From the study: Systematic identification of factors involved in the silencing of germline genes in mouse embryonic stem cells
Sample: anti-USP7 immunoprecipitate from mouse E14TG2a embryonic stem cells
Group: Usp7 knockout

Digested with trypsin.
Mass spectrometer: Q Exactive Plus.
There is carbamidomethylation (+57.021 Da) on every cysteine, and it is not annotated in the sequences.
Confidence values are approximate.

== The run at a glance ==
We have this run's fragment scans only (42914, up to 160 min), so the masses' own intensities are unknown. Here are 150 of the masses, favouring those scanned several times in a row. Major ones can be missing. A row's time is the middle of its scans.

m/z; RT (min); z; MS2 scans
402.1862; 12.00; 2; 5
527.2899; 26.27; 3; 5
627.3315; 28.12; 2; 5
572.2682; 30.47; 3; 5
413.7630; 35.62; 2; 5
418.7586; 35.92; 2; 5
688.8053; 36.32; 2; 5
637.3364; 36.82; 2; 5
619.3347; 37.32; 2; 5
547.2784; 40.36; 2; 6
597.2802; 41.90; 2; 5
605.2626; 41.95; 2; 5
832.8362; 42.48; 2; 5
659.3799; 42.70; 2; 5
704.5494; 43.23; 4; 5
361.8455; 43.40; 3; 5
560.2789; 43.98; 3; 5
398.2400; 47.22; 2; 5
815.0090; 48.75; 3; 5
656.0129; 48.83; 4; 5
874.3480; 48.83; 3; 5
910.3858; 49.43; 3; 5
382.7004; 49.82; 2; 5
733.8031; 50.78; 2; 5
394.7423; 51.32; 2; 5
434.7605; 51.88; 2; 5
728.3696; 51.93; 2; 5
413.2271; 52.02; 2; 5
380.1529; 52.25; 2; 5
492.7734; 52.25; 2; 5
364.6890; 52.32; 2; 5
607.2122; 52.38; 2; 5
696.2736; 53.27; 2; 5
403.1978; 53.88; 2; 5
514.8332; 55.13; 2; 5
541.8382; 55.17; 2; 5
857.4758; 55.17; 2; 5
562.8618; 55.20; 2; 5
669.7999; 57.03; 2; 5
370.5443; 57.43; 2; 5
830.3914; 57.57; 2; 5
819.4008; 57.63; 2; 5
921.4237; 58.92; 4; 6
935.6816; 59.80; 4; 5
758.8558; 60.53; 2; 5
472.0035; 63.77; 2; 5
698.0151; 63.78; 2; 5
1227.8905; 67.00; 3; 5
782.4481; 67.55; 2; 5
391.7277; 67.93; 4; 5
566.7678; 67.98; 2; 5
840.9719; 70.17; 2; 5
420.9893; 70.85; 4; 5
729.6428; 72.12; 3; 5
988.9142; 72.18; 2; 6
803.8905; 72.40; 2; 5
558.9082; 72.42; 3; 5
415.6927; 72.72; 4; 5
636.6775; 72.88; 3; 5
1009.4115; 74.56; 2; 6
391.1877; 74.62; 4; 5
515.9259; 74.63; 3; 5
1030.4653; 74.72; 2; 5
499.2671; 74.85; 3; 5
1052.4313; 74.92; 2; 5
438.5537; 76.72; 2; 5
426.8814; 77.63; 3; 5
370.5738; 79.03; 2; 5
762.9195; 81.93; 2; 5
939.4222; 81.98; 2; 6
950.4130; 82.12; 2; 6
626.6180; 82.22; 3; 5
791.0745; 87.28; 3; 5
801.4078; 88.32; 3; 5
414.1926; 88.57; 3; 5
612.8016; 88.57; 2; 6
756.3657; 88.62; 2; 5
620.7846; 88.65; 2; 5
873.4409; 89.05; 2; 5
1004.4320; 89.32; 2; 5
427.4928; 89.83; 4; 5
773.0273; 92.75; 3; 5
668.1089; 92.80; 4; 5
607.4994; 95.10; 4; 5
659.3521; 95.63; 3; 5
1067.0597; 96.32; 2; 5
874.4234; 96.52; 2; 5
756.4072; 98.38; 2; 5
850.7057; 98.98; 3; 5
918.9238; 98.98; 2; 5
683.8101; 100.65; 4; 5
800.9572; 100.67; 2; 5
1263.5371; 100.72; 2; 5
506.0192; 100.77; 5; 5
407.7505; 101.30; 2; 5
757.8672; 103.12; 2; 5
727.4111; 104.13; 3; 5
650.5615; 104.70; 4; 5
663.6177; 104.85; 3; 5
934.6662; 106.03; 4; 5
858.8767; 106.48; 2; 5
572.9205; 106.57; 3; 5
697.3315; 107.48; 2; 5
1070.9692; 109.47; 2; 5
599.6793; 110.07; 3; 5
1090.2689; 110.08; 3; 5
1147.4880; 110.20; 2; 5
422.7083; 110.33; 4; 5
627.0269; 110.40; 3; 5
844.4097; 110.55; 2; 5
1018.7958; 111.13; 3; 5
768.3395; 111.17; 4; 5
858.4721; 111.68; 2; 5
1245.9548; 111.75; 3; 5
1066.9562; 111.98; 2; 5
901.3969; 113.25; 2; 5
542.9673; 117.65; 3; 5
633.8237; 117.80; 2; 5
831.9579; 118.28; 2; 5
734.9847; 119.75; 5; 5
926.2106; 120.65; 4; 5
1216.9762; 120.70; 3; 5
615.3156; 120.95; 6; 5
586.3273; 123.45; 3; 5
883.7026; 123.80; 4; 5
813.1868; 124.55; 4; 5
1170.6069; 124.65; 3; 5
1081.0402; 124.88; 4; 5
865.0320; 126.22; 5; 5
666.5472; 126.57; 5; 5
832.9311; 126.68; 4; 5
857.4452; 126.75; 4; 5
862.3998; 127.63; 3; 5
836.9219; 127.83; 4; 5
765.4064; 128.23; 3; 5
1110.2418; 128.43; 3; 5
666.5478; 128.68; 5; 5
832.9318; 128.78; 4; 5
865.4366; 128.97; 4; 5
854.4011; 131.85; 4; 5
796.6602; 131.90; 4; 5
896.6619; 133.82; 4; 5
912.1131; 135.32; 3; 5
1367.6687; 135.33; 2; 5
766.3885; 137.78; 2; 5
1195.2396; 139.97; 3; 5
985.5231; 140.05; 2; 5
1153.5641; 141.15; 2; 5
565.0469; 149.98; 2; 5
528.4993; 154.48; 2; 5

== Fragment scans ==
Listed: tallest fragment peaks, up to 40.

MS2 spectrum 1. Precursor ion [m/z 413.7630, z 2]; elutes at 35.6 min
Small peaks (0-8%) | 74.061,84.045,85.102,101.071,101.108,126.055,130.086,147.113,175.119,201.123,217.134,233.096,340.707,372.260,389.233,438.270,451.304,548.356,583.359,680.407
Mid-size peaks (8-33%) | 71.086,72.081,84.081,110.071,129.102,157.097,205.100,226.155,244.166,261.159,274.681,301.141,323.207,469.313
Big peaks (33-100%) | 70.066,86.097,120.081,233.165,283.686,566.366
Match: IFPPKPK, 70% or LFPPKPK, 30%
Fragment matches for the first candidate:
70.066 immonium P
84.081 immonium K-NH3
86.097 immonium L/I
101.108 immonium K
120.081 immonium F
129.102 y1-H2O+
130.086 y1-NH3+
147.113 y1+
226.155 y2-H2O+
233.165 a2+
244.166 y2+
261.159 b2+
283.686 y5++
323.207 int PPK
340.707 b6++
372.260 y3+
451.304 y4-H2O+
469.313 y4+
566.366 y5+
583.359 b5+
680.407 b6+

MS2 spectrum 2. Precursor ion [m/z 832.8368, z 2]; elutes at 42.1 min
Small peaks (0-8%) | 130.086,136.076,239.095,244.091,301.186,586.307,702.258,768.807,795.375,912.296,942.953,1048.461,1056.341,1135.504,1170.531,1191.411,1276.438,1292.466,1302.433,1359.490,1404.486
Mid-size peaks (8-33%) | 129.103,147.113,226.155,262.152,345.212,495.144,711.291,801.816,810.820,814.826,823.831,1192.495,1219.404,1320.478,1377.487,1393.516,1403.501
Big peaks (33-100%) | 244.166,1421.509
Match: GADNDGSGSESGYTTPK with a sodium ion in place of a proton (+21.982 Da); the site is not settled, 90%
From: FMR1-interacting protein NUFIP2 (Nufip2, Q5F2E7)
Fragment matches:
129.103 y1-H2O+
130.086 y1-NH3+
136.076 immonium Y
147.113 y1+
226.155 y2-H2O+
244.091 b3+
244.166 y2+
345.212 y3+
711.291 y14++
768.807 y15++
823.831 precursor-H2O++
912.296 b10+
1048.461 y10+
1056.341 b12+
1135.504 y11+
1191.411 a13+
1192.495 y12+
1219.404 b13+
1292.466 a14+
1302.433 b14-H2O+
1320.478 b14+
1393.516 a15+
1403.501 b15-H2O+
1404.486 b15-NH3+
1421.509 b15+

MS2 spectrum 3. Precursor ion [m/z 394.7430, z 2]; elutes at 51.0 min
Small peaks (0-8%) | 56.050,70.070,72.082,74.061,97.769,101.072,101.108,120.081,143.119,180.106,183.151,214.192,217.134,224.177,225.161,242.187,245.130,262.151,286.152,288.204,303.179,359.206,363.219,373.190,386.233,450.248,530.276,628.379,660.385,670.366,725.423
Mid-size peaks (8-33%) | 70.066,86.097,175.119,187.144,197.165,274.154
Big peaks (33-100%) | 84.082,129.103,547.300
Match: KIAAMVR, 80% or another sequence or form, 20%
From: Dynein axonemal heavy chain 11 (Dnah11, E9Q7N9), if the peptide is right
Fragment matches:
72.082 immonium V
84.082 immonium K-NH3
86.097 immonium L/I
101.108 a1+
175.119 y1+
214.192 a2+
224.177 b2-H2O+
225.161 b2-NH3+
242.187 b2+
274.154 y5++
373.190 int AAMV
386.233 precursor-NH3++
530.276 y5-NH3+
547.300 y5+
660.385 y6+

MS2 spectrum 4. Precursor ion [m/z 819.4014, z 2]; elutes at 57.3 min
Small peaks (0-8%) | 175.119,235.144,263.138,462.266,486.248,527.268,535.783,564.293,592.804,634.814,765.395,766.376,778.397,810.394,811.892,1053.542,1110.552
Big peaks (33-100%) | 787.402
Match: VYTM[Oxidation]GPPREELSSR, 90%
Fragment matches:
175.119 y1+
235.144 a2+
263.138 b2+
462.266 y4+
527.268 y9-NH3++
535.783 y9++
564.293 y10++
787.402 precursor-CH4SO++
810.394 precursor-H2O++
1110.552 y10-NH3+

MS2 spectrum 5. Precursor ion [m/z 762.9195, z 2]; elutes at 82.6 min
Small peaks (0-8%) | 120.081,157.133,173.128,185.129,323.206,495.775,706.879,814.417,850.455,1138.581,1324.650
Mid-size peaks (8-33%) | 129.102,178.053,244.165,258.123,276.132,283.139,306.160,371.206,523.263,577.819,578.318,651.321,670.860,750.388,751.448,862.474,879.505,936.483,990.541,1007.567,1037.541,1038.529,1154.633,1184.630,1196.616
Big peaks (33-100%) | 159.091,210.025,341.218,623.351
Match: LAWFQQKPGQPPK, 99%
Fragment matches:
120.081 immonium F
129.102 y1-H2O+
157.133 a2+
159.091 immonium W
185.129 b2+
244.165 y2+
258.123 int AW
276.132 int FQ
283.139 int PGQ
323.206 y3-H2O+
341.218 y3+
371.206 b3+
495.775 y9-NH3++
577.819 y10++
578.318 y10++ 13C
623.351 y6+
670.860 y11++
751.448 y7+
862.474 y8-NH3+
879.505 y8+
990.541 y9-NH3+
1007.567 y9+
1154.633 y10+
1184.630 b10+
Likely also present: VTQGTTSVVQSFNR, charge 2, m/z 762.40; its peaks: y4+ 523.263, y5+ 651.321, y6+ 750.388, y9+ 1037.541, y10+ 1138.581

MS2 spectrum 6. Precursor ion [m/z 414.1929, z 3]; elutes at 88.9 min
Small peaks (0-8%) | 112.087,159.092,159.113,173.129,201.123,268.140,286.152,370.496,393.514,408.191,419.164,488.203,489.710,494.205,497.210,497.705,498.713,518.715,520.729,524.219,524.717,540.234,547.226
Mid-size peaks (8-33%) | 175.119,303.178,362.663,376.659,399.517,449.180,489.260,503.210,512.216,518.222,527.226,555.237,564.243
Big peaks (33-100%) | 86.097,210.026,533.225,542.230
Match: LSVPTSEWQR and a calcium ion in place of two protons (+37.947 Da), position not fixed by the fragments, 90%
Fragment matches:
86.097 immonium L/I
112.087 immonium R-NH3
159.092 immonium W
173.129 a2+
175.119 y1+
201.123 b2+
286.152 y2-NH3+
303.178 y2+
408.191 precursor-H2O+++
489.260 y3+
512.216 y8-NH3++
520.729 y8++
555.237 y9-H2O++
564.243 y9++

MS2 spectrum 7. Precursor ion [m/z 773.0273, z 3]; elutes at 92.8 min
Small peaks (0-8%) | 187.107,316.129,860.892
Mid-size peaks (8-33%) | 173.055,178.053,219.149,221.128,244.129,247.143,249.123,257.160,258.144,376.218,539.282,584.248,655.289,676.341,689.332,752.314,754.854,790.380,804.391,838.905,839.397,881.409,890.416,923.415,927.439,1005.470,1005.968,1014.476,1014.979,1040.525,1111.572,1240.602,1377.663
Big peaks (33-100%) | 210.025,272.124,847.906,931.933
Match: DVFTCSVMHEALHNHYTQK, 90%
Fragment matches:
187.107 a2+
219.149 int VF-CO
221.128 int FT-CO
247.143 int VF
249.123 int FT
257.160 y2-H2O+
258.144 y2-NH3+
376.218 y3+
539.282 y4+
676.341 y5+
689.332 y11++
754.854 y12++
790.380 y6+
804.391 y13++
838.905 y14-H2O++
839.397 y14-NH3++
847.906 y14++
927.439 y7+
1040.525 y8+
1111.572 y9+
1240.602 y10+
1377.663 y11+

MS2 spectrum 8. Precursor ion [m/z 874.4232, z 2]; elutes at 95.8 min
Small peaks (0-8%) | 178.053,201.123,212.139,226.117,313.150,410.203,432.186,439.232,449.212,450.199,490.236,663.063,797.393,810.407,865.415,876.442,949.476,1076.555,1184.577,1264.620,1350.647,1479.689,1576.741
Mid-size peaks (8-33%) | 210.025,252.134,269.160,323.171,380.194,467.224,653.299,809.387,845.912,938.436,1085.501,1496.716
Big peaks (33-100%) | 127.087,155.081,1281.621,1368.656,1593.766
Match: GPPQSPVFEGVYNNSR, 99%
From: Ataxin-2-like protein (Atxn2l, Q7TQH0)
Fragment matches:
127.087 a2+
155.081 b2+
226.117 int PQ
252.134 b3+
313.150 int PQS
323.171 int PPQ
380.194 b4+
410.203 int PPQS
439.232 a5+
449.212 b5-H2O+
450.199 b5-NH3+
467.224 b5+
490.236 y4+
653.299 y5+
797.393 y14++
809.387 y7+
810.407 b8+
845.912 y15++
865.415 precursor-H2O++
938.436 y8+
1085.501 y9+
1184.577 y10+
1281.621 y11+
1350.647 y12-H2O+
1368.656 y12+
1479.689 y13-NH3+
1496.716 y13+
1576.741 y14-NH3+
1593.766 y14+

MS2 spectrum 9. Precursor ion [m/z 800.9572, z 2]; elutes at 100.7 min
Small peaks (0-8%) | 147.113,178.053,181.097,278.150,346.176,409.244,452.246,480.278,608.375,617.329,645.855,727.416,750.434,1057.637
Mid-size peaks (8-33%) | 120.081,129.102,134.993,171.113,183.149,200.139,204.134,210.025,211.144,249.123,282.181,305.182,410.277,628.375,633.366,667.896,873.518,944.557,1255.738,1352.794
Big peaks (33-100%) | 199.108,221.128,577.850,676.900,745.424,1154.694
Match: TFPTPIAKPPVFTGK, 99%
From: Lipoamide acyltransferase component of branched-chain alpha-keto acid dehydrogenase complex, mitochondrial (Dbt, P53395)
Fragment matches:
120.081 immonium F
129.102 y1-H2O+
147.113 y1+
171.113 int PT-CO
181.097 int PT-H2O
183.149 int PI-CO
199.108 int PT
200.139 int AK
204.134 y2+
211.144 int PI
221.128 a2+
249.123 b2+
282.181 int PIA
305.182 y3+
346.176 b3+
409.244 int PTPI
410.277 int PIAK
452.246 y4+
480.278 int PTPIA
577.850 y11++
608.375 int PTPIAK
628.375 y12++
667.896 y13-H2O++
676.900 y13++
727.416 y7-H2O+
745.424 y7+
750.434 y14++
873.518 y8+
944.557 y9+
1057.637 y10+
1154.694 y11+
1255.738 y12+
1352.794 y13+

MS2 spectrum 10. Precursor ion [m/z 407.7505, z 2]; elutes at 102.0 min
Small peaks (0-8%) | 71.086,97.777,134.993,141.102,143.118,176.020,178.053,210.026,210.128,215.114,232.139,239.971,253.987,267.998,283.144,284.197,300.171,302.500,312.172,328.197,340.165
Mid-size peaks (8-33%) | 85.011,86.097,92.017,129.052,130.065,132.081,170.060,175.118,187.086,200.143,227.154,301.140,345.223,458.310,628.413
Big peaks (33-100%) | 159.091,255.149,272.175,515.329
Match: unknown

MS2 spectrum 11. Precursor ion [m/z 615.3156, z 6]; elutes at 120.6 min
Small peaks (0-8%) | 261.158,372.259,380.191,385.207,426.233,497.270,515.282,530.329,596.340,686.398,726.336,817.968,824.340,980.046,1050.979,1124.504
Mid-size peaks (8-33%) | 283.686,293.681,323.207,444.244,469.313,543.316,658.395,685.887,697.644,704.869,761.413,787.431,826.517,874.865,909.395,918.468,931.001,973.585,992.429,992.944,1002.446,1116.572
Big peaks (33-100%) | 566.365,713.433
Match: unknown

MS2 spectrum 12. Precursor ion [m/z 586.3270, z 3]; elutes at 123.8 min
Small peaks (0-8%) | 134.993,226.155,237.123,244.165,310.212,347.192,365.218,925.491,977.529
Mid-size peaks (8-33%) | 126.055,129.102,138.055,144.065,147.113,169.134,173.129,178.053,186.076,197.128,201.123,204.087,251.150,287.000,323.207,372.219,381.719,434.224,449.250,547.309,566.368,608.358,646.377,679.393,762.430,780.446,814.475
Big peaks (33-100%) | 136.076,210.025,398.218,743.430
Match: IHFPLATYAPVISAEK, 99%
From: Tubulin alpha-1B chain (Tuba1b, P05213) (or a close relative)
Fragment matches:
129.102 y1-H2O+
136.076 immonium Y
147.113 y1+
169.134 int PV-CO
173.129 int IS-CO
197.128 int PV
201.123 int IS
251.150 b2+
310.212 int PVI
347.192 y3+
372.219 y7++
381.719 b7-H2O++
398.218 b3+
434.224 y4+
547.309 y5+
608.358 b5+
646.377 y6+
679.393 b6+
743.430 y7+
762.430 b7-H2O+
780.446 b7+
814.475 y8+
925.491 b8-H2O+
977.529 y9+

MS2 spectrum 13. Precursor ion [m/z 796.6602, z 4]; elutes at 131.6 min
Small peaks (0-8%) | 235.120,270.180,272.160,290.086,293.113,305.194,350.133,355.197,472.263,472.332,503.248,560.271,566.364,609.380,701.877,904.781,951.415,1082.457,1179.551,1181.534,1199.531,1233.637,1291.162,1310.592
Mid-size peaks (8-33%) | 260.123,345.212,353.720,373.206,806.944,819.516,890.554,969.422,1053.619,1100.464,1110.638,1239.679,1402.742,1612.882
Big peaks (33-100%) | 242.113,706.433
Match: TTGIVMDSGDGVTHTVPIYEGYALPHAILR, 90%
From: Actin, cytoplasmic 1 (Actb, P60710) (or a close relative)
Fragment matches:
235.120 int PH
242.113 b3-H2O+
260.123 b3+
270.180 int GIV
272.160 int TGI
293.113 int YE
305.194 y5++
345.212 a4+
350.133 int YEG
353.720 y6++
355.197 b4-H2O+
373.206 b4+
503.248 int PIYE
560.271 int PIYEG
609.380 y5+
701.877 y12++
706.433 y6+
806.944 y14++
819.516 y7+
890.554 y8+
1053.619 y9+
1110.638 y10+
1233.637 y23++
1239.679 y11+
1291.162 y24++
1402.742 y12+
1612.882 y14+

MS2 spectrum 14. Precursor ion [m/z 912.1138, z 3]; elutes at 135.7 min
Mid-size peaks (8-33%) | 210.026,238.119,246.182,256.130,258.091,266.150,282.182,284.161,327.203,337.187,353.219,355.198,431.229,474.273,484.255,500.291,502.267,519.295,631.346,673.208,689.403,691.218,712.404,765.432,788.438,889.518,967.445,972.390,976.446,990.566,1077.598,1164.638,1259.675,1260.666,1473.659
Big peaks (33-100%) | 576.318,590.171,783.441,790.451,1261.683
Match: APSVFPLAPCCGDTPSSTVTLGCLVK, 99%
Fragment matches:
238.119 b3-H2O+
246.182 y2+
256.130 b3+
258.091 int PC
266.150 int PSV-H2O
282.182 int PLA
284.161 int PSV
327.203 a4+
337.187 b4-H2O+
355.198 b4+
431.229 int PSVF
474.273 a5+
484.255 b5-H2O+
502.267 b5+
519.295 y4+
576.318 y5+
590.171 int PCCGD
631.346 y12++
689.403 y6+
691.218 int PCCGDT
712.404 b7+
765.432 b8-H2O+
783.441 b8+
790.451 y7+
889.518 y8+
967.445 y18-H2O++
976.446 y18++
990.566 y9+
1077.598 y10+
1164.638 y11+
1261.683 y12+
1473.659 b14+

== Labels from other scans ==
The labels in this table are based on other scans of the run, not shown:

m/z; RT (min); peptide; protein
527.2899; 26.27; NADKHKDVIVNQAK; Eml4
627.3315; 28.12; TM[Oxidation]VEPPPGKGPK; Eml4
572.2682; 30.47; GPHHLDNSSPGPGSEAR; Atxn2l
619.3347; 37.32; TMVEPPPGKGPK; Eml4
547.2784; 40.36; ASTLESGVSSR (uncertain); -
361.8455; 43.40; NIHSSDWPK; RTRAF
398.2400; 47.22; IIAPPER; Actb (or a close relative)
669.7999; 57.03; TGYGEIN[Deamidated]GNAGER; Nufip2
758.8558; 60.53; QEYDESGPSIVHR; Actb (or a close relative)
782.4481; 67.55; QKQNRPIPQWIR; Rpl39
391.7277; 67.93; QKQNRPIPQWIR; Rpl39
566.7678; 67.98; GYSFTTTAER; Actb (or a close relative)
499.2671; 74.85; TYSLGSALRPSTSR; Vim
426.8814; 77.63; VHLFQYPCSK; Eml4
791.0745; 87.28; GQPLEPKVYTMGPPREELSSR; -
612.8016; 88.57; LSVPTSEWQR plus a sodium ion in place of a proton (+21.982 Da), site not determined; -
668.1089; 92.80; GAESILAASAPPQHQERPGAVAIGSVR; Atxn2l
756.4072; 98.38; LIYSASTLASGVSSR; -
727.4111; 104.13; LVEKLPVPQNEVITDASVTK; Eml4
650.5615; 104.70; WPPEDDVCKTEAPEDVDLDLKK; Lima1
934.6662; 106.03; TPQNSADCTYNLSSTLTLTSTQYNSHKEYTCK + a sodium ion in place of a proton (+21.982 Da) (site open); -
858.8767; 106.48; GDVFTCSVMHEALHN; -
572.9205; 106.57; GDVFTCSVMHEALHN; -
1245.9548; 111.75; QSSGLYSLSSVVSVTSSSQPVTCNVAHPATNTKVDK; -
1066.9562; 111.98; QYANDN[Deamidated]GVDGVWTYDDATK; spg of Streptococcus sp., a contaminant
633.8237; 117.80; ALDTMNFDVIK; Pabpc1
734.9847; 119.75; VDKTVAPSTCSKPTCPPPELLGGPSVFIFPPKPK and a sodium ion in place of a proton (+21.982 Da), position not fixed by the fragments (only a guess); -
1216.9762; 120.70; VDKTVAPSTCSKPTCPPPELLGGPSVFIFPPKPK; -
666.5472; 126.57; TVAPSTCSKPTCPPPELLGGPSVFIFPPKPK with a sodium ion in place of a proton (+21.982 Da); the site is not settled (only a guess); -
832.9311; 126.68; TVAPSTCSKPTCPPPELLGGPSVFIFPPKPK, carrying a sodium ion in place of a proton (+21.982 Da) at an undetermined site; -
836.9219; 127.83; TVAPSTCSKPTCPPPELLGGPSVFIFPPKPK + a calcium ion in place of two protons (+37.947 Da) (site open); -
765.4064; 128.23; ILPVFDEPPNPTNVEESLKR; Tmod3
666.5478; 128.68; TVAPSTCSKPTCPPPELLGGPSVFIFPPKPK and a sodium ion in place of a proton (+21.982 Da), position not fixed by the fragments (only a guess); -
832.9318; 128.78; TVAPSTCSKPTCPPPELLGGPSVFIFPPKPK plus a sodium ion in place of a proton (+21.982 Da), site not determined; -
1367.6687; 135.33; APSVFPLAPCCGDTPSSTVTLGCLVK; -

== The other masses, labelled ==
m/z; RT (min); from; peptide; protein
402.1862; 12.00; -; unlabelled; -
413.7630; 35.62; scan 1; IFPPKPK (I or L uncertain); -
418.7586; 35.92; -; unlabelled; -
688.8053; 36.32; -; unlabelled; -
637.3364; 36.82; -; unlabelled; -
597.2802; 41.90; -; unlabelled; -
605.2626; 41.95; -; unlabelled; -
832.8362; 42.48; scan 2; GADNDGSGSESGYTTPK + a sodium ion in place of a proton (+21.982 Da) (site open); Nufip2
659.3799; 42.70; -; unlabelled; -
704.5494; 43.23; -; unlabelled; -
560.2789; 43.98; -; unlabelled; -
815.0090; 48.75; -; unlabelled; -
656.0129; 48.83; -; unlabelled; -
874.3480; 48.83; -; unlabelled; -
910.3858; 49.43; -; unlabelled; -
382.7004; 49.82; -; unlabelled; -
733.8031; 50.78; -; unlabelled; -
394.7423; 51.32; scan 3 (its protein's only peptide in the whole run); KIAAMVR (uncertain); Dnah11, if the peptide is right (rests on one peptide)
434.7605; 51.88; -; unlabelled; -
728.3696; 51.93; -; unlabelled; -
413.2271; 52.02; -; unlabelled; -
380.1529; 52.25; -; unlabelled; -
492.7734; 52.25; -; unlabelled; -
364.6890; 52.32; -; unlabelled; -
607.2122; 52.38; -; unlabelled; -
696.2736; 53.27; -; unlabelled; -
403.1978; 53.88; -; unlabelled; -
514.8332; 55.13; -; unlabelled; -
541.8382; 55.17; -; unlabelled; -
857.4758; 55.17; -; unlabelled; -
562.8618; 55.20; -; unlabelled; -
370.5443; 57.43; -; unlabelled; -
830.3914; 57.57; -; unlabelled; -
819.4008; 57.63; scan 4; VYTM[Oxidation]GPPREELSSR; -
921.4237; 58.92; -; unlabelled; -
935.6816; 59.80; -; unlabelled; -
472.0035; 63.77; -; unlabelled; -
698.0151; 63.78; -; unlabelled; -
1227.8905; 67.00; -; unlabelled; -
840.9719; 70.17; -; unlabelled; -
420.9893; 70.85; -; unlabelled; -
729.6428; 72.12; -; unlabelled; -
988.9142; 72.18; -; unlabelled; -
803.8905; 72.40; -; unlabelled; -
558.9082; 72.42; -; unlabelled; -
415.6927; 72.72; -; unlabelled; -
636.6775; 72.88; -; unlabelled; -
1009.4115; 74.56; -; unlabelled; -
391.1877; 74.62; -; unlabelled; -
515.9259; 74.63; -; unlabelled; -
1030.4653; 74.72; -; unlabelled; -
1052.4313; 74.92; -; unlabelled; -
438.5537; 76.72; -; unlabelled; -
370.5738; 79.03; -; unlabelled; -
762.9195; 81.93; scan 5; LAWFQQKPGQPPK; -
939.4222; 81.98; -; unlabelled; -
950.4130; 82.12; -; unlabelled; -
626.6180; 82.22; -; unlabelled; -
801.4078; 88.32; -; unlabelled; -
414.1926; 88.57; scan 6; LSVPTSEWQR and a calcium ion in place of two protons (+37.947 Da), position not fixed by the fragments; -
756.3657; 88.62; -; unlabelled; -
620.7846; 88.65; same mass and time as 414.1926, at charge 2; LSVPTSEWQR, carrying a calcium ion in place of two protons (+37.947 Da) at an undetermined site; -
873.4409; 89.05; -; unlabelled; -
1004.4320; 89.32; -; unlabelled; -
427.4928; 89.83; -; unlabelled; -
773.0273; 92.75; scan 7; DVFTCSVMHEALHNHYTQK; -
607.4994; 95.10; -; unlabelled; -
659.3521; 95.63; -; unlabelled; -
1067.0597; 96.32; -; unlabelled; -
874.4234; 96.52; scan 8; GPPQSPVFEGVYNNSR; Atxn2l
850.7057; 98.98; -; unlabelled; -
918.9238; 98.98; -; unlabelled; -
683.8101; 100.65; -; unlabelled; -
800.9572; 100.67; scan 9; TFPTPIAKPPVFTGK; Dbt
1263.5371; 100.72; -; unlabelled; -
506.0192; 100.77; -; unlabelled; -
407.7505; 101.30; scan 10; unlabelled; -
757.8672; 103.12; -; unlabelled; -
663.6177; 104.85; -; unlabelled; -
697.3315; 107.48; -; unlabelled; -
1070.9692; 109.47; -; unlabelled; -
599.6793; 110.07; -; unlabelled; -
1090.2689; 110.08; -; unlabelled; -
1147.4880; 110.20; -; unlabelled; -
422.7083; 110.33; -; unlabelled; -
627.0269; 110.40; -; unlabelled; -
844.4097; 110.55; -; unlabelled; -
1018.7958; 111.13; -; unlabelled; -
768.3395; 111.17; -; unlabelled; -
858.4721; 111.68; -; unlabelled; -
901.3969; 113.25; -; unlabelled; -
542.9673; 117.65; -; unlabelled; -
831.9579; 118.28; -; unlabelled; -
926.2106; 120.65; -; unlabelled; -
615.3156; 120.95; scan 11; unlabelled; -
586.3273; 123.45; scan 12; IHFPLATYAPVISAEK; Tuba1b (or a close relative)
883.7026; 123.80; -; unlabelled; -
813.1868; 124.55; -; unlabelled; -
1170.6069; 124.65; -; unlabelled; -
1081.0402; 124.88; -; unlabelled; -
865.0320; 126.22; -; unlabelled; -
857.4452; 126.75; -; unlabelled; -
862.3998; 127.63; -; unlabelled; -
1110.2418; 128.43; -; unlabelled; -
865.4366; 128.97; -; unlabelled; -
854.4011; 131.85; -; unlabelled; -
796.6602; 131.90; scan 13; TTGIVMDSGDGVTHTVPIYEGYALPHAILR; Actb (or a close relative)
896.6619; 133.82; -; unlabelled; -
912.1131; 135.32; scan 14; APSVFPLAPCCGDTPSSTVTLGCLVK; -
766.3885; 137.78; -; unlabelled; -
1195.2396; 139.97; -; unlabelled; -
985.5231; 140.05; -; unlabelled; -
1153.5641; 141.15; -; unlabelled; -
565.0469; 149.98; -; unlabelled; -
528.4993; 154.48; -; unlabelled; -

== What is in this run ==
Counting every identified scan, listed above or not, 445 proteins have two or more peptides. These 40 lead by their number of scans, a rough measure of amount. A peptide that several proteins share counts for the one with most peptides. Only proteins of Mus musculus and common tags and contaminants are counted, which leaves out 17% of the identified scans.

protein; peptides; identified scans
Plectin (Plec, Q9QXS1); 242; 456
Actin, cytoplasmic 1 (Actb, P60710); 52; 445
Ataxin-2-like protein (Atxn2l, Q7TQH0); 60; 408
Alpha-actinin-4 (Actn4, P57780); 71; 306
Echinoderm microtubule-associated protein-like 4 (Eml4, Q3UMY5); 56; 269
Polyadenylate-binding protein 1 (Pabpc1, P29341); 48; 264
Spectrin alpha chain, non-erythrocytic 1 (Sptan1, P16546); 123; 191
Vimentin (Vim, P20152); 50; 188
Spectrin beta chain, non-erythrocytic 1 (Sptbn1, Q62261); 101; 180
Keratin, type II cytoskeletal 1 (KRT1, P04264, Homo sapiens), a common contaminant; 47; 173
FMR1-interacting protein NUFIP2 (Nufip2, Q5F2E7); 37; 166
LIM domain and actin-binding protein 1 (Lima1, Q9ERG0); 38; 140
Alpha-actinin-1 (Actn1, Q7TPR4); 38; 140
Probable ATP-dependent RNA helicase DDX6 (Ddx6, P54823); 32; 131
Signal-induced proliferation-associated 1-like protein 1 (Sipa1l1, Q8C0T5); 59; 128
Lipoamide acyltransferase component of branched-chain alpha-keto acid dehydrogenase complex, mitochondrial (Dbt, P53395); 30; 123
Keratin, type I cytoskeletal 10 (KRT10, P13645, Homo sapiens), a common contaminant; 38; 114
Keratin, type II cytoskeletal 2 epidermal (KRT2, P35908, Homo sapiens), a common contaminant; 41; 91
Dihydrolipoyllysine-residue acetyltransferase component of pyruvate dehydrogenase complex, mitochondrial (Dlat, Q8BMF4); 27; 84
Keratin, type I cytoskeletal 9 (KRT9, P35527, Homo sapiens), a common contaminant; 29; 82
Supervillin (Svil, Q8K4L3); 48; 78
Neurabin-2 (Ppp1r9b, Q6R891); 29; 78
Tight junction protein 1 (Tjp1, P39447); 47; 76
Centriole and centriolar satellite protein OFD1 (Ofd1, Q80Z25); 41; 73
Ataxin-2 (Atxn2, O70305); 30; 70
ATP-dependent RNA helicase DDX1 (Ddx1, Q91VR5); 33; 69
Pericentriolar material 1 protein (Pcm1, Q9R0L6); 42; 68
Trypsin (P00761, Sus scrofa), a common contaminant; 15; 68
Polyadenylate-binding protein (Pabpc4, Q6PHQ9); 25; 65
Immunoglobulin G-binding protein G (spg, P06654, Streptococcus sp.), a common contaminant; 9; 63
Heterogeneous nuclear ribonucleoprotein M (Hnrnpm, Q9D0E1); 29; 59
Myosin-9 (Myh9, Q8VDD5); 44; 58
Myosin-10 (Myh10, Q61879); 34; 58
RNA-splicing ligase RtcB homolog (Rtcb, Q99LF4); 24; 57
Thyroid hormone receptor-associated protein 3 (Thrap3, Q569Z6); 26; 56
Regulator of nonsense transcripts 1 (Upf1, Q9EPU0); 32; 53
Immunoglobulin G-binding protein A (spa, P38507, Staphylococcus aureus), a common contaminant; 25; 49
Probable ATP-dependent RNA helicase DDX5 (Ddx5, Q61656); 26; 47
F-actin-capping protein subunit beta (Capzb, P47757); 14; 47
Large ribosomal subunit protein eL39 (Rpl39, P62892); 5; 47